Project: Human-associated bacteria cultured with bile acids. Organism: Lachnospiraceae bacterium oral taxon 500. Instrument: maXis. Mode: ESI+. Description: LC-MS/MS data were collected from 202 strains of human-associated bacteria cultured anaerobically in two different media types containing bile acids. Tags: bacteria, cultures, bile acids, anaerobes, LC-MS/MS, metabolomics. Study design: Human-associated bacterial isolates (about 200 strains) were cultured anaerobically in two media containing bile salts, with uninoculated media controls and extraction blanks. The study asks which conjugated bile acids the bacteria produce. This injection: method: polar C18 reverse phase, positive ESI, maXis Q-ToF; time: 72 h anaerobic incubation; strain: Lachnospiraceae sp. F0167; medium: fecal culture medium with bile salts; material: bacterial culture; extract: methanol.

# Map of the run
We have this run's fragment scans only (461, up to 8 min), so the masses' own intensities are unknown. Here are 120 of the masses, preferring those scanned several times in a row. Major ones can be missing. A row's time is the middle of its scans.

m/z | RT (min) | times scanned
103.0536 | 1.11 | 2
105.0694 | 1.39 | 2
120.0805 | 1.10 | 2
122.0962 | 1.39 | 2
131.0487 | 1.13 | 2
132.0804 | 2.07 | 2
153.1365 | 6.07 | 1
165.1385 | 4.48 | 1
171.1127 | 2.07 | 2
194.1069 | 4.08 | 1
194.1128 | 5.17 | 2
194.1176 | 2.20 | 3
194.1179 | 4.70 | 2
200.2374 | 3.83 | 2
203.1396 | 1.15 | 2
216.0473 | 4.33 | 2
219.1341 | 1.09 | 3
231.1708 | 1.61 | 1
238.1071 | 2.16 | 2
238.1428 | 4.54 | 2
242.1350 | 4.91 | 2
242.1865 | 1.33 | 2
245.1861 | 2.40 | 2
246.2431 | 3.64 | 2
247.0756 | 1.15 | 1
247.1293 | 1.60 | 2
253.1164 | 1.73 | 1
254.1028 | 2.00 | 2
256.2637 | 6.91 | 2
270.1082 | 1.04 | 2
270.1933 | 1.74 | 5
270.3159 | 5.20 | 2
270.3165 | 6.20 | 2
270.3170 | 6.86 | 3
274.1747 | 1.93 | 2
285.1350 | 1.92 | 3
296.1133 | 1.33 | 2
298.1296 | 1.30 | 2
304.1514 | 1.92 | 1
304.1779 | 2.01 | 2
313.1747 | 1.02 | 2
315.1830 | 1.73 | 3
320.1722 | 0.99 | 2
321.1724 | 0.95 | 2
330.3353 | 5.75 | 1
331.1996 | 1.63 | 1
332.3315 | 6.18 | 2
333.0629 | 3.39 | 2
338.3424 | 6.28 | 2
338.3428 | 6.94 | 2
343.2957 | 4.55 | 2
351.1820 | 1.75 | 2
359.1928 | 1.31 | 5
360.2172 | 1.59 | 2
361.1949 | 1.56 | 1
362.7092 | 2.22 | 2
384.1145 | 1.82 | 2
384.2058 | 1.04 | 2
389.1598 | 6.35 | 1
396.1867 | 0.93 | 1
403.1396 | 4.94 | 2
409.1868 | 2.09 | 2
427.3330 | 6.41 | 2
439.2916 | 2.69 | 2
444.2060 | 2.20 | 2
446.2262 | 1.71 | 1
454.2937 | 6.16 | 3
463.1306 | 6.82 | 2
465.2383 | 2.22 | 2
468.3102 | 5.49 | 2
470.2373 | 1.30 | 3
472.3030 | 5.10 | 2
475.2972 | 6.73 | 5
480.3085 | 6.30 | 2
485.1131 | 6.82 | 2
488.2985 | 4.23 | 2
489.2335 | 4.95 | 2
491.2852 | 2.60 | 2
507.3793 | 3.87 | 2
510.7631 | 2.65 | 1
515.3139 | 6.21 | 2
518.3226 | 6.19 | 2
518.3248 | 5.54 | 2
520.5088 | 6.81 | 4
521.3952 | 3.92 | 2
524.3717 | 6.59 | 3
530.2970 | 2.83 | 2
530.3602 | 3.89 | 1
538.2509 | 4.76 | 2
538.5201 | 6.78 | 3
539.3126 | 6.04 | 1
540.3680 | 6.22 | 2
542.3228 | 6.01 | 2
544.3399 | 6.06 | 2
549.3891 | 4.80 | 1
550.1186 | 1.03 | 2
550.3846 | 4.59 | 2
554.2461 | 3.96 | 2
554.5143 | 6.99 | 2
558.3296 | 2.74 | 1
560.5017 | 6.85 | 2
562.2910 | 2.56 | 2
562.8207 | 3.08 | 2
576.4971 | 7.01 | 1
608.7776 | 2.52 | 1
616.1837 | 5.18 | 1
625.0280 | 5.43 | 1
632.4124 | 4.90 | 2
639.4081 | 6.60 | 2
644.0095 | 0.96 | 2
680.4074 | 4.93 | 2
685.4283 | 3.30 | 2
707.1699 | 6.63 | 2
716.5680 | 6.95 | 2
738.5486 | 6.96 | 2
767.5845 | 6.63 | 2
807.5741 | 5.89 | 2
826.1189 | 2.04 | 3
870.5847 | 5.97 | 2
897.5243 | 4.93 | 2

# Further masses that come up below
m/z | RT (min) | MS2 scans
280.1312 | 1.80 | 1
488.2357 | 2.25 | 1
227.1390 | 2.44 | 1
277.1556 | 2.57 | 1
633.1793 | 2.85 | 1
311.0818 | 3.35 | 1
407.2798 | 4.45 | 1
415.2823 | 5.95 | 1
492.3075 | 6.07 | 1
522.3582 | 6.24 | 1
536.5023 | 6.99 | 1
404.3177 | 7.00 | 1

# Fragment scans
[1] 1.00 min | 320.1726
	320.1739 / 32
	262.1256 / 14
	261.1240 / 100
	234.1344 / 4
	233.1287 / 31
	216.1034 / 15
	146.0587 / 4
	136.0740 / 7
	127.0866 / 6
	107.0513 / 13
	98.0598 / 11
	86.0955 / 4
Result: [M+H]+ of C15H21N5O3; a weak lead is N=C(N)NCCCC1NC(=O)C(Cc2ccc(O)cc2)NC1=O or something close to it.

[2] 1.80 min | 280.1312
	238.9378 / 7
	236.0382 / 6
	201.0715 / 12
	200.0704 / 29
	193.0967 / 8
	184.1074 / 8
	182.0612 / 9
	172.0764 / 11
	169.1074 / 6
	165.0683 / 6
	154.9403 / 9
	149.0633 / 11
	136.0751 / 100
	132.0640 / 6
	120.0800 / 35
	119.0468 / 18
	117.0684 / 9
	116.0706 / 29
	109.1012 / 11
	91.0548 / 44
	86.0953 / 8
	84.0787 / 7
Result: [M+H]+ of C13H17N3O4; a weak lead is asparaginyl-phenylalanine, NC(=O)CC(N)C(=O)NC(Cc1ccccc1)C(=O)O or something close to it. A better scan would help confirm this.
Ranked candidates for C13H17N3O4 [M+H]+:
- asparaginyl-phenylalanine, NC(=O)CC(N)C(=O)NC(Cc1ccccc1)C(=O)O 0.22
- NC(=O)C(Cc1ccccc1)NC(=O)C(N)CC(=O)O 0.07
- Phe-Asn, NC(=O)CC(NC(=O)C(N)Cc1ccccc1)C(=O)O 0.03
- something else 0.68

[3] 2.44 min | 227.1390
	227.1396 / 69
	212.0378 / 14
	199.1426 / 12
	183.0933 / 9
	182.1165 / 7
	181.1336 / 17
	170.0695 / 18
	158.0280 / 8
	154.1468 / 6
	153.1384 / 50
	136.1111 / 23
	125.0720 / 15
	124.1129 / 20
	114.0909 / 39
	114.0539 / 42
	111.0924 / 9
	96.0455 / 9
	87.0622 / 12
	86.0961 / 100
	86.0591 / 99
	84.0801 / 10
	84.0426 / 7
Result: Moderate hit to cyclo(L-Leu-L-4-Hyp), N1C(=O)C2CC(O)CN2C(=O)C1CC(C)C; C11H18N2O3 as [M+H]+. The formula is firmer than the structure.

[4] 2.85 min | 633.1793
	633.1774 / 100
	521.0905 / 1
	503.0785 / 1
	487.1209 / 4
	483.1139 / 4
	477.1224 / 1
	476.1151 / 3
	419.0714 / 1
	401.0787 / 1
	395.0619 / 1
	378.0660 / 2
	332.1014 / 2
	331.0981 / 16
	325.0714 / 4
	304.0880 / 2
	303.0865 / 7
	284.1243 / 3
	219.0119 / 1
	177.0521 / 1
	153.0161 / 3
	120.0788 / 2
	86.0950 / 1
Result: Losses from the precursor: C6H10O4 to 487.1209. [M+Na]+ of C28H34O15; probably Hesperidin, COc1ccc(C2CC(=O)c3c(O)cc(OC4OC(COC5OC(C)C(O)C(O)C5O)C(O)C(O)C4O)cc3O2)cc1O or a near isomer.
Ranked candidates for C28H34O15 [M+Na]+:
- Hesperidin, COc1ccc(C2CC(=O)c3c(O)cc(OC4OC(COC5OC(C)C(O)C(O)C5O)C(O)C(O)C4O)cc3O2)cc1O 0.29
- Neohesperidin, COc1ccc(C2CC(=O)c3c(O)cc(OC4OC(CO)C(O)C(O)C4OC4OC(C)C(O)C(O)C4O)cc3O2)cc1O 0.10
- COc1cc(C2CC(=O)c3c(O)cc(OC4OC(CO)C(O)C(O)C4OC4OC(C)C(O)C(O)C4O)cc3O2)ccc1O 0.04
- something else 0.57

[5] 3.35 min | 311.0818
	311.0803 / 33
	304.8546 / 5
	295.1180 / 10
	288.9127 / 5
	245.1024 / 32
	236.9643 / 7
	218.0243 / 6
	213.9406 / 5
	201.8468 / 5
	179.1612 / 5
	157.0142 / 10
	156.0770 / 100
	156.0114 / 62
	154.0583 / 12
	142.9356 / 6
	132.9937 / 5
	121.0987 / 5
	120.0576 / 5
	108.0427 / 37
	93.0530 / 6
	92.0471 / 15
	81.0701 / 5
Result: Fragments: 245.1024 C12H13N4O2+, 156.0770 C6H10N3O2+, 156.0114 C6H6NO2S+. Formula C12H14N4O4S, ion [M+H]+. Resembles Sulfadimethoxine (c1cc(S(=O)(=O)Nc2cc(OC)nc(OC)n2)ccc1N) but not peak for peak; possibly an isomer. Ambiguous: Sulfadoxine (COc1ncnc(NS(=O)(=O)c2ccc(N)cc2)c1OC) fits too.

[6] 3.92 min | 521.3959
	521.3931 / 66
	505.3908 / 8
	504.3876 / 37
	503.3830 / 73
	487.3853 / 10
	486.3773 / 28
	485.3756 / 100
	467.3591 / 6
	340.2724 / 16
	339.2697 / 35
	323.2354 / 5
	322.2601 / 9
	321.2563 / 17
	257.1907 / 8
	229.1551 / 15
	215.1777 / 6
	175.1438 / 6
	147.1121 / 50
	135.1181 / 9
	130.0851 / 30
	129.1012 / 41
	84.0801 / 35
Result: [M+H]+, C30H52N2O5, CC(CCC(=O)NC(CCCCN)C(=O)O)C1CCC2C3CCC4CC(O)CCC4(C)C3CC(O)C12C, Lys-DCA [level 2] Could also be Lys-CDCA (CC(CCC(=O)NC(CCCCN)C(=O)O)C1CCC2C3C(O)CC4CC(O)CCC4(C)C3CCC12C).

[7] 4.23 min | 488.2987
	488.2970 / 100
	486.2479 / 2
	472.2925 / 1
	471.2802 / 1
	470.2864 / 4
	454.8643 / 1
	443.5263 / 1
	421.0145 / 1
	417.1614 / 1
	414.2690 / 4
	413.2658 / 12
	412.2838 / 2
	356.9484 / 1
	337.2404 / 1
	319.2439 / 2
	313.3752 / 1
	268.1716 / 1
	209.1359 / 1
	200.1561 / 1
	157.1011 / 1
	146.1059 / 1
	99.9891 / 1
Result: Losses from the precursor: H2O to 470.2864, C2H5NO2 to 413.2658. Assigned ions: 470.2864 C26H41NNaO5+, 157.1011 C12H13+. [M+Na]+ of C26H43NO6; probably glycocholic acid, CC(CCC(=O)NCC(=O)O)C1CCC2C3C(O)CC4CC(O)CCC4(C)C3CC(O)C12C or a near isomer. Class: Steroids and steroid derivatives.
Ranked candidates for C26H43NO6 [M+Na]+:
- glycocholic acid, CC(CCC(=O)NCC(=O)O)C1CCC2C3C(O)CC4CC(O)CCC4(C)C3CC(O)C12C 0.11
- glycohyocholic acid, CC(CCC(=O)NCC(=O)O)C1CCC2C3C(O)C(O)C4CC(O)CCC4(C)C3CCC12C 0.04
- something else 0.85

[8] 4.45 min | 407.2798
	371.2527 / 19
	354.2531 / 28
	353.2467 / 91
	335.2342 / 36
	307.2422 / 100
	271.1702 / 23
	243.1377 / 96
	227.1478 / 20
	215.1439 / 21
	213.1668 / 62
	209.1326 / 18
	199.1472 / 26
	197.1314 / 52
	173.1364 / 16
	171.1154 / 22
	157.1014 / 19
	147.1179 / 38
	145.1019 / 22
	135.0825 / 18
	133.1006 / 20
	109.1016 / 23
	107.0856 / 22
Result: Assigned ions: 353.2467 C24H33O2+, 307.2422 C23H31+. Level 3: C24H38O5 | [M+H]+ | 3-alpha-7-beta-12-keto or isomer | CC(CCC(=O)O)C1CCC2C3C(O)CC4CC(O)CCC4(C)C3CC(=O)C12C

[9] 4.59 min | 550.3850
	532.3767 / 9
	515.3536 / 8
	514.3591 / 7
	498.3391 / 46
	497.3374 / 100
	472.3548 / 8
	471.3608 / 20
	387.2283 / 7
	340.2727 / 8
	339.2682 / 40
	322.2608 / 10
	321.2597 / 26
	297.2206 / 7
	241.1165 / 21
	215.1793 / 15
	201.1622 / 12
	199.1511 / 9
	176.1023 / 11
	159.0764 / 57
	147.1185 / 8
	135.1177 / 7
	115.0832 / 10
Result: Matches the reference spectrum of Citrulline-DCA. Formula C30H51N3O6, ion [M+H]+, structure C(CCNC(N)=O)C(NC(=O)CCC(C)C1CCC2C3CCC4CC(O)CCC4(C)C3CC(O)C12C)C(=O)O. The isomer Citrulline-UDCA (CC(CCC(=O)NC(CCCNC(N)=O)C(=O)O)C1CCC2C3C(O)CC4CC(O)CCC4(C)C3CCC12C) fits about as well.

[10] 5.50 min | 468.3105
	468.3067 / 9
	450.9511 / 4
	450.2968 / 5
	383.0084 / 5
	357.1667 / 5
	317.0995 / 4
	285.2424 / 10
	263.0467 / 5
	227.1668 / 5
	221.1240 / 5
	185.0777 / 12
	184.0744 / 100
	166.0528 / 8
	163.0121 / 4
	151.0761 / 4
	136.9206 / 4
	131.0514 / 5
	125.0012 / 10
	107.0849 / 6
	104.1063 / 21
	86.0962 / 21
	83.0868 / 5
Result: Assigned product ions: 104.1063 C5H14NO+, 86.0962 C5H12N+. Lipid: LPC 14:0 (C22H46NO7P, [M+H]+). Branching and the place of the chain on the backbone are not determined.

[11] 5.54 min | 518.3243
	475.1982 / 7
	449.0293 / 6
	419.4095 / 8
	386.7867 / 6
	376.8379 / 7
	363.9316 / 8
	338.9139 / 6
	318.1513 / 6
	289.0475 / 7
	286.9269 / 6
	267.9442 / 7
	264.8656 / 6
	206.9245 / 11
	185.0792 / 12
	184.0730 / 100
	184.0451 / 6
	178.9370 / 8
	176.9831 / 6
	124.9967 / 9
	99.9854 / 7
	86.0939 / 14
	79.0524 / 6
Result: Tentatively the lipid LPC 18:3 (C26H48NO7P, [M+H]+).

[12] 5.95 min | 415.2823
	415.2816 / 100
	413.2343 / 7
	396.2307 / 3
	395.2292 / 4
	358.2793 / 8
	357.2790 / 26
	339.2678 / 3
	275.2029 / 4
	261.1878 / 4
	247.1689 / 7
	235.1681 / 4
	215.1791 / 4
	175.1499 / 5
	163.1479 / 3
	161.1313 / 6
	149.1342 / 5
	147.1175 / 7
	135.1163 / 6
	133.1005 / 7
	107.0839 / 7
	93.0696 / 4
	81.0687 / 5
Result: ChenoDeoxyCholic acid, CC(CCC(=O)O)C1CCC2C3C(O)CC4CC(O)CCC4(C)C3CCC12C or a close isomer (C24H40O4, [M+Na]+).

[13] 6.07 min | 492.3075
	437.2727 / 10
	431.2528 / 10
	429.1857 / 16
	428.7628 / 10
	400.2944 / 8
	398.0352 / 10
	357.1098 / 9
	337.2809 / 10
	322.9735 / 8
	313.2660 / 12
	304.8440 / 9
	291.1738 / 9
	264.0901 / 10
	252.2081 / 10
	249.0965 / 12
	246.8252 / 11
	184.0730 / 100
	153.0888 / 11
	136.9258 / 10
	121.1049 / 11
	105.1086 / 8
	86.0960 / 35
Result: Tentatively the lipid LPC 16:2 (C24H46NO7P, [M+H]+).

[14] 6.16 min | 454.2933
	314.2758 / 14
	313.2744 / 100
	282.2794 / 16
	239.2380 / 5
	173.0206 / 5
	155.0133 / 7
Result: Fragments are those of a lysophosphatidylethanolamine. Mass fits LPE 16:0, C21H44NO7P, as [M+H]+.

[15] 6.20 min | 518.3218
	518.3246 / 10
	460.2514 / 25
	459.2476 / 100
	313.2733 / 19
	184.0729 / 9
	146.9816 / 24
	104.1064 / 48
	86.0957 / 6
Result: Tentative: LPC 16:0 (C24H50NO7P, [M+Na]+). The spectrum gives chain length, not branching or attachment site.

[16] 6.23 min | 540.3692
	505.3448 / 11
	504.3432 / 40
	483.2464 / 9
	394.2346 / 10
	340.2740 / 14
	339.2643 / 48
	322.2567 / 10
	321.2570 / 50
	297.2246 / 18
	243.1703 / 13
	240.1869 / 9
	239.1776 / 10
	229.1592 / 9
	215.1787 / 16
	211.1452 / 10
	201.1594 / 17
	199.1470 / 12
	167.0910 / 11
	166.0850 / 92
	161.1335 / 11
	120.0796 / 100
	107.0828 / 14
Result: Assigned ions: 504.3432 C33H46NO3+, 321.2570 C24H33+, 215.1787 C16H23+, 199.1470 C15H19+, 166.0850 C9H12NO2+, 120.0796 C8H10N+. Tentatively Phe-DCA, CC(CCC(=O)NC(Cc1ccccc1)C(=O)O)C1CCC2C3CCC4CC(O)CCC4(C)C3CC(O)C12C (C33H49NO5, [M+H]+).
Ranked candidates for C33H49NO5 [M+H]+:
- Phe-DCA, CC(CCC(=O)NC(Cc1ccccc1)C(=O)O)C1CCC2C3CCC4CC(O)CCC4(C)C3CC(O)C12C 0.69
- Phenylalanine conjugated chenodeoxycholic acid, CC(CCC(=O)NC(Cc1ccccc1)C(=O)O)C1CCC2C3C(O)CC4CC(O)CCC4(C)C3CCC12C 0.04
- something else 0.27

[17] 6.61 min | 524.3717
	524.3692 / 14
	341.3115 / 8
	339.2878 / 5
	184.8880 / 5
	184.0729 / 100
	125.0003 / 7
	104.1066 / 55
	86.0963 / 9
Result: Fragment formulas: 184.0729 C5H15NO4P+, 125.0003 C2H6O4P+, 104.1066 C5H14NO+, 86.0963 C5H12N+. lysophosphatidylcholine; LPC 18:0; C26H54NO7P; [M+H]+.

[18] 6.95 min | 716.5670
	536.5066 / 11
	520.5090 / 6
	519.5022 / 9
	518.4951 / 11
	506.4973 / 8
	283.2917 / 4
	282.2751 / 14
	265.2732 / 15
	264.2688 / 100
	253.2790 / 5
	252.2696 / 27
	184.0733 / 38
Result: Tentative: HexCer 34:1;O3 (C40H77NO9, [M+H]+). Only the total of carbons and double bonds is known.

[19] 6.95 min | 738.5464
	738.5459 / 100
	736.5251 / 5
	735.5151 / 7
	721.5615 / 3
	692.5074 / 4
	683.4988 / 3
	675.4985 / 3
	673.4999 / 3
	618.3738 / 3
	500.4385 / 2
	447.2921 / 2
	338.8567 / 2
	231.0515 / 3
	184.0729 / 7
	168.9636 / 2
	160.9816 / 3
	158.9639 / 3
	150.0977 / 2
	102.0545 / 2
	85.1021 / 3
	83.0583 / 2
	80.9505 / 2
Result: Appears at about the same time as scan 18, and together they fit one molecule, C40H77NO9, as [M+H]+ there and [M+Na]+ here. Without that clue: Fragments: 683.4988 C39H72O7P+, 184.0729 C5H15NO4P+, 102.0545 C4H8NO2+. Lipid: PC O-34:5 (C42H76NO7P, [M+H]+).

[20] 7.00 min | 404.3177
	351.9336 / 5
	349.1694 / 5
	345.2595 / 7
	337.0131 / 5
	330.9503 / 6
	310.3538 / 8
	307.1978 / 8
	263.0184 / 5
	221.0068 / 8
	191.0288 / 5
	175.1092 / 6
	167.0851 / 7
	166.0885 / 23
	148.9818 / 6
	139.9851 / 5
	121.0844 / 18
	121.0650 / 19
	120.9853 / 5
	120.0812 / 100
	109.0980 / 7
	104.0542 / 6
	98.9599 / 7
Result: [M+H]+ of C25H41NO3; a weak lead is Phe-C16:0, CCCCCCCCCCCCCCCC(=O)NC(Cc1ccccc1)C(=O)O or something close to it.
Ranked candidates for C25H41NO3 [M+H]+:
- Phe-C16:0, CCCCCCCCCCCCCCCC(=O)NC(Cc1ccccc1)C(=O)O 0.45
- PABA-C18:0, CCCCCCCCCCCCCCCCCC(=O)Nc1ccc(C(=O)O)cc1 0.05
- something else 0.50

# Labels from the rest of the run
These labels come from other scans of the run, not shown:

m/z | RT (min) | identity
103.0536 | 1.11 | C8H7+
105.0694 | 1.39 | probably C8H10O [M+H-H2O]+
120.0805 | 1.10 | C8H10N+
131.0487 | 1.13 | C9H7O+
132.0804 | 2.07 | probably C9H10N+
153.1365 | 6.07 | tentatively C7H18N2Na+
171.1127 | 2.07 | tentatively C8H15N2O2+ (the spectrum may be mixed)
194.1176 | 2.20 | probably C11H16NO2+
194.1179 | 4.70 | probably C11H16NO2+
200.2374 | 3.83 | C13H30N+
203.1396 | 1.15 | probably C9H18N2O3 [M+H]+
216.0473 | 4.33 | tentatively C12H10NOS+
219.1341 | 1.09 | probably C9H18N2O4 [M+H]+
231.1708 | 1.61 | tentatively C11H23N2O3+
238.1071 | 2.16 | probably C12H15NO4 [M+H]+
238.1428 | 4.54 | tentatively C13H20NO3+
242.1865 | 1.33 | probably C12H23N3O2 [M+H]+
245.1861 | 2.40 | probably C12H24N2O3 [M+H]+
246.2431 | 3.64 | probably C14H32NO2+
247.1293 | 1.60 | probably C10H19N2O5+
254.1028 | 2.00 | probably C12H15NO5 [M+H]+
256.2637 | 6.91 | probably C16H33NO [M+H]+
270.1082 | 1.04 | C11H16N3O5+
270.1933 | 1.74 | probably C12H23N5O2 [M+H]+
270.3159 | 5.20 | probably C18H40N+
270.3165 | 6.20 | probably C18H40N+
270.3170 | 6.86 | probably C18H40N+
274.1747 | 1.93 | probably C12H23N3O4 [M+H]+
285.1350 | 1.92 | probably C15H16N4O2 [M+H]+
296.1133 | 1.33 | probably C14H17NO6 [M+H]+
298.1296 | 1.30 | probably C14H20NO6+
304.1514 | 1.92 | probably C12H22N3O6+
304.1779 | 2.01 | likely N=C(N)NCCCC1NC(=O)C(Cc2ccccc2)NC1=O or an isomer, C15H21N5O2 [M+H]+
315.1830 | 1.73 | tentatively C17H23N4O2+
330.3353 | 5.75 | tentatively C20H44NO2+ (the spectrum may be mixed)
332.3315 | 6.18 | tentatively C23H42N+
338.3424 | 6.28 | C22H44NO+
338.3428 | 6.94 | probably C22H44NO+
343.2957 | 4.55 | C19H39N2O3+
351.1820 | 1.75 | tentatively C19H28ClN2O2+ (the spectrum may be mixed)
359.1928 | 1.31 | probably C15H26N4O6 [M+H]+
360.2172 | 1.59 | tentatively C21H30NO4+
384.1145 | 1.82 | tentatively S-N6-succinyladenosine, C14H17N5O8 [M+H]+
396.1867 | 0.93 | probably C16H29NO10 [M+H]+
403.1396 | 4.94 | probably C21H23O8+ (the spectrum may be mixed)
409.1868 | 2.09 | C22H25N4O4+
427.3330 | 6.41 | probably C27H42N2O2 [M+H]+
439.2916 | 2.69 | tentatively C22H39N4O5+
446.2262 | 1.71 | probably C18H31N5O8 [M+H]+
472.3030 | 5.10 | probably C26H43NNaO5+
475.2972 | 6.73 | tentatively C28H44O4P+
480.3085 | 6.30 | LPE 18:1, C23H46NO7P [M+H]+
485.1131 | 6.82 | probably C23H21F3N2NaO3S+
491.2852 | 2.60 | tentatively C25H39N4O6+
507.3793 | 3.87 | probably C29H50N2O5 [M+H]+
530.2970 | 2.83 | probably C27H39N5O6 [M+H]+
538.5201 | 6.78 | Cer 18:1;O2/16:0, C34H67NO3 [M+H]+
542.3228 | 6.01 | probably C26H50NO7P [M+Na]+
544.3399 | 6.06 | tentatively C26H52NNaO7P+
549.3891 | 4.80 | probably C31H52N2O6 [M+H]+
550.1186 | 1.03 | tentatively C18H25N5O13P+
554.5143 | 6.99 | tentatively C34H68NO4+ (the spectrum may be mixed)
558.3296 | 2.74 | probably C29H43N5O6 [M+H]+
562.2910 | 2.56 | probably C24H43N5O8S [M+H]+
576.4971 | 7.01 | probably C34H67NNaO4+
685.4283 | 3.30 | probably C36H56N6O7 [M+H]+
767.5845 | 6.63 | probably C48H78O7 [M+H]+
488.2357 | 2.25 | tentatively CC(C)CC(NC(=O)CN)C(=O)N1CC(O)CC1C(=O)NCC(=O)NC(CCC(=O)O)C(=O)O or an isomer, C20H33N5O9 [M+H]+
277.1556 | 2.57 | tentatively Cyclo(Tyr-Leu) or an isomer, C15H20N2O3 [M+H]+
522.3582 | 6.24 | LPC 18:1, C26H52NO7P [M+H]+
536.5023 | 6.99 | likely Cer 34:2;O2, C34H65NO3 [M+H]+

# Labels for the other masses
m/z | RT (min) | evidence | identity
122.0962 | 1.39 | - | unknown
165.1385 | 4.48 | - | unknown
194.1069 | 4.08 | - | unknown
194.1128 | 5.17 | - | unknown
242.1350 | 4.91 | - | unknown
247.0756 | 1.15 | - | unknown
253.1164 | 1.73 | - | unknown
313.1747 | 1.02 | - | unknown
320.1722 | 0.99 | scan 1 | tentatively N=C(N)NCCCC1NC(=O)C(Cc2ccc(O)cc2)NC1=O or an isomer, C15H21N5O3 [M+H]+
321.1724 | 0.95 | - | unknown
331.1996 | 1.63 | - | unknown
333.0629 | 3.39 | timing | probably [M+Na]+ of the molecule that gives 311.0818 (tentatively Sulfadimethoxine or an isomer), often an added standard
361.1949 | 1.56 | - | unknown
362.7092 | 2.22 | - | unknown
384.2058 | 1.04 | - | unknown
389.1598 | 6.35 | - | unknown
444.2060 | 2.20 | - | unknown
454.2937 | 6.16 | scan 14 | LPE 16:0, C21H44NO7P [M+H]+
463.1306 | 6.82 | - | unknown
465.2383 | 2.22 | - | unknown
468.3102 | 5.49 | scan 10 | LPC 14:0, C22H46NO7P [M+H]+
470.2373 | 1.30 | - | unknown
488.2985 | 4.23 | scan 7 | likely glycocholic acid or an isomer, C26H43NO6 [M+Na]+
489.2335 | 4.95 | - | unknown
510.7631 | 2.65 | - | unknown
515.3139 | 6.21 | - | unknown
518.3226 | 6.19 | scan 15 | tentatively LPC 16:0 or an isomer, C24H50NO7P [M+Na]+
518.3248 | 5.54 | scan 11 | tentatively LPC 18:3, C26H48NO7P [M+H]+
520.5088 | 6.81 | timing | probably [M+H-H2O]+ of the molecule that gives 538.5201 (Cer 18:1;O2/16:0)
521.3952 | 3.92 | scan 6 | putatively Lys-DCA or an isomer, C30H52N2O5 [M+H]+
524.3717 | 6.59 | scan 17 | LPC 18:0, C26H54NO7P [M+H]+
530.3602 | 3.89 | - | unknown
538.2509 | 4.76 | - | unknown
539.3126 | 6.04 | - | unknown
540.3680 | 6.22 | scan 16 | tentatively Phe-DCA, C33H49NO5 [M+H]+
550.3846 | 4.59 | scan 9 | putatively Citrulline-DCA or an isomer, C30H51N3O6 [M+H]+
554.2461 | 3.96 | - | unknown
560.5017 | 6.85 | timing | probably [M+Na]+ of the molecule that gives 538.5201 (Cer 18:1;O2/16:0)
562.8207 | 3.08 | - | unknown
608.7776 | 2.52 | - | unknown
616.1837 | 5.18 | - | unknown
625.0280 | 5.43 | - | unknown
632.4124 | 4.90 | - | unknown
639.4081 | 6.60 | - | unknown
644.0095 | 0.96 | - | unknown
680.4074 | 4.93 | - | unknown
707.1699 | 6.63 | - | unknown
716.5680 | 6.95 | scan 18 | tentatively HexCer 34:1;O3 or an isomer, C40H77NO9 [M+H]+
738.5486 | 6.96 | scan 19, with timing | PC O-34:5, C42H76NO7P [M+H]+, though it may just be [M+Na]+ of the molecule that gives 716.5680 (tentatively HexCer 34:1;O3 or an isomer)
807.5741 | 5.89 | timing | probably [2M+Na]+ of the molecule that gives 415.2823 (ChenoDeoxyCholic acid or an isomer)
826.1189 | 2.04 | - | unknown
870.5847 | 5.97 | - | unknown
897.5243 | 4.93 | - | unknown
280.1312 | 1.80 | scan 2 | tentatively asparaginyl-phenylalanine or an isomer, C13H17N3O4 [M+H]+
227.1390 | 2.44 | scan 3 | tentatively cyclo(L-Leu-L-4-Hyp) or an isomer, C11H18N2O3 [M+H]+
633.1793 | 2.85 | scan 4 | likely Hesperidin or an isomer, C28H34O15 [M+Na]+
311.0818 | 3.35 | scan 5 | tentatively Sulfadimethoxine or an isomer, C12H14N4O4S [M+H]+, often an added standard
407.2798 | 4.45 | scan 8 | tentatively 3-alpha-7-beta-12-keto or an isomer, C24H38O5 [M+H]+
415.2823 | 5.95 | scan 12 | ChenoDeoxyCholic acid or an isomer, C24H40O4 [M+Na]+
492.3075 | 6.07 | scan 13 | tentatively LPC 16:2, C24H46NO7P [M+H]+
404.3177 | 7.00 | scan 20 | tentatively Phe-C16:0 or an isomer, C25H41NO3 [M+H]+

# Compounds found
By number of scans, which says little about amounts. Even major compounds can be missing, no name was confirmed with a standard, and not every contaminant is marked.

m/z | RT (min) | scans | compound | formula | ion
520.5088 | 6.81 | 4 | Cer 18:1;O2/16:0 | C34H67NO3 | probably [M+H-H2O]+
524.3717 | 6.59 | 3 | LPC 18:0 | C26H54NO7P | [M+H]+
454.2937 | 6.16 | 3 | LPE 16:0 | C21H44NO7P | [M+H]+
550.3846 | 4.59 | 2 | putatively Citrulline-DCA or an isomer | C30H51N3O6 | [M+H]+
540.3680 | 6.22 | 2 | tentatively Phe-DCA | C33H49NO5 | [M+H]+
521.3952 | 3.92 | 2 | putatively Lys-DCA or an isomer | C30H52N2O5 | [M+H]+
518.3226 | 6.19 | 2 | tentatively LPC 16:0 or an isomer | C24H50NO7P | [M+Na]+
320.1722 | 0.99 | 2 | tentatively N=C(N)NCCCC1NC(=O)C(Cc2ccc(O)cc2)NC1=O or an isomer | C15H21N5O3 | [M+H]+
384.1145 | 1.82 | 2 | tentatively S-N6-succinyladenosine | C14H17N5O8 | [M+H]+
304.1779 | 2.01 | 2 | likely N=C(N)NCCCC1NC(=O)C(Cc2ccccc2)NC1=O or an isomer | C15H21N5O2 | [M+H]+
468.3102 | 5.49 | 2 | LPC 14:0 | C22H46NO7P | [M+H]+
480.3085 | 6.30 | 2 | LPE 18:1 | C23H46NO7P | [M+H]+
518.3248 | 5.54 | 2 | tentatively LPC 18:3 | C26H48NO7P | [M+H]+
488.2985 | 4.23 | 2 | likely glycocholic acid or an isomer | C26H43NO6 | [M+Na]+
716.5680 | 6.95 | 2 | tentatively HexCer 34:1;O3 or an isomer | C40H77NO9 | [M+H]+
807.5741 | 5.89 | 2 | ChenoDeoxyCholic acid or an isomer | C24H40O4 | probably [2M+Na]+
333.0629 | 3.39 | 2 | tentatively Sulfadimethoxine or an isomer, often an added standard | C12H14N4O4S | probably [M+Na]+
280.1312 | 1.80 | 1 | tentatively asparaginyl-phenylalanine or an isomer | C13H17N3O4 | [M+H]+
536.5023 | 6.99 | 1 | likely Cer 34:2;O2 | C34H65NO3 | [M+H]+
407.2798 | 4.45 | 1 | tentatively 3-alpha-7-beta-12-keto or an isomer | C24H38O5 | [M+H]+
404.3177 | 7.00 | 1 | tentatively Phe-C16:0 or an isomer | C25H41NO3 | [M+H]+
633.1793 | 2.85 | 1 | likely Hesperidin or an isomer | C28H34O15 | [M+Na]+
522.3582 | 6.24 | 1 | LPC 18:1 | C26H52NO7P | [M+H]+
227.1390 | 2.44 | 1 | tentatively cyclo(L-Leu-L-4-Hyp) or an isomer | C11H18N2O3 | [M+H]+
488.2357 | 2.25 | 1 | tentatively CC(C)CC(NC(=O)CN)C(=O)N1CC(O)CC1C(=O)NCC(=O)NC(CCC(=O)O)C(=O)O or an isomer | C20H33N5O9 | [M+H]+
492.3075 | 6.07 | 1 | tentatively LPC 16:2 | C24H46NO7P | [M+H]+
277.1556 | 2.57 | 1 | tentatively Cyclo(Tyr-Leu) or an isomer | C15H20N2O3 | [M+H]+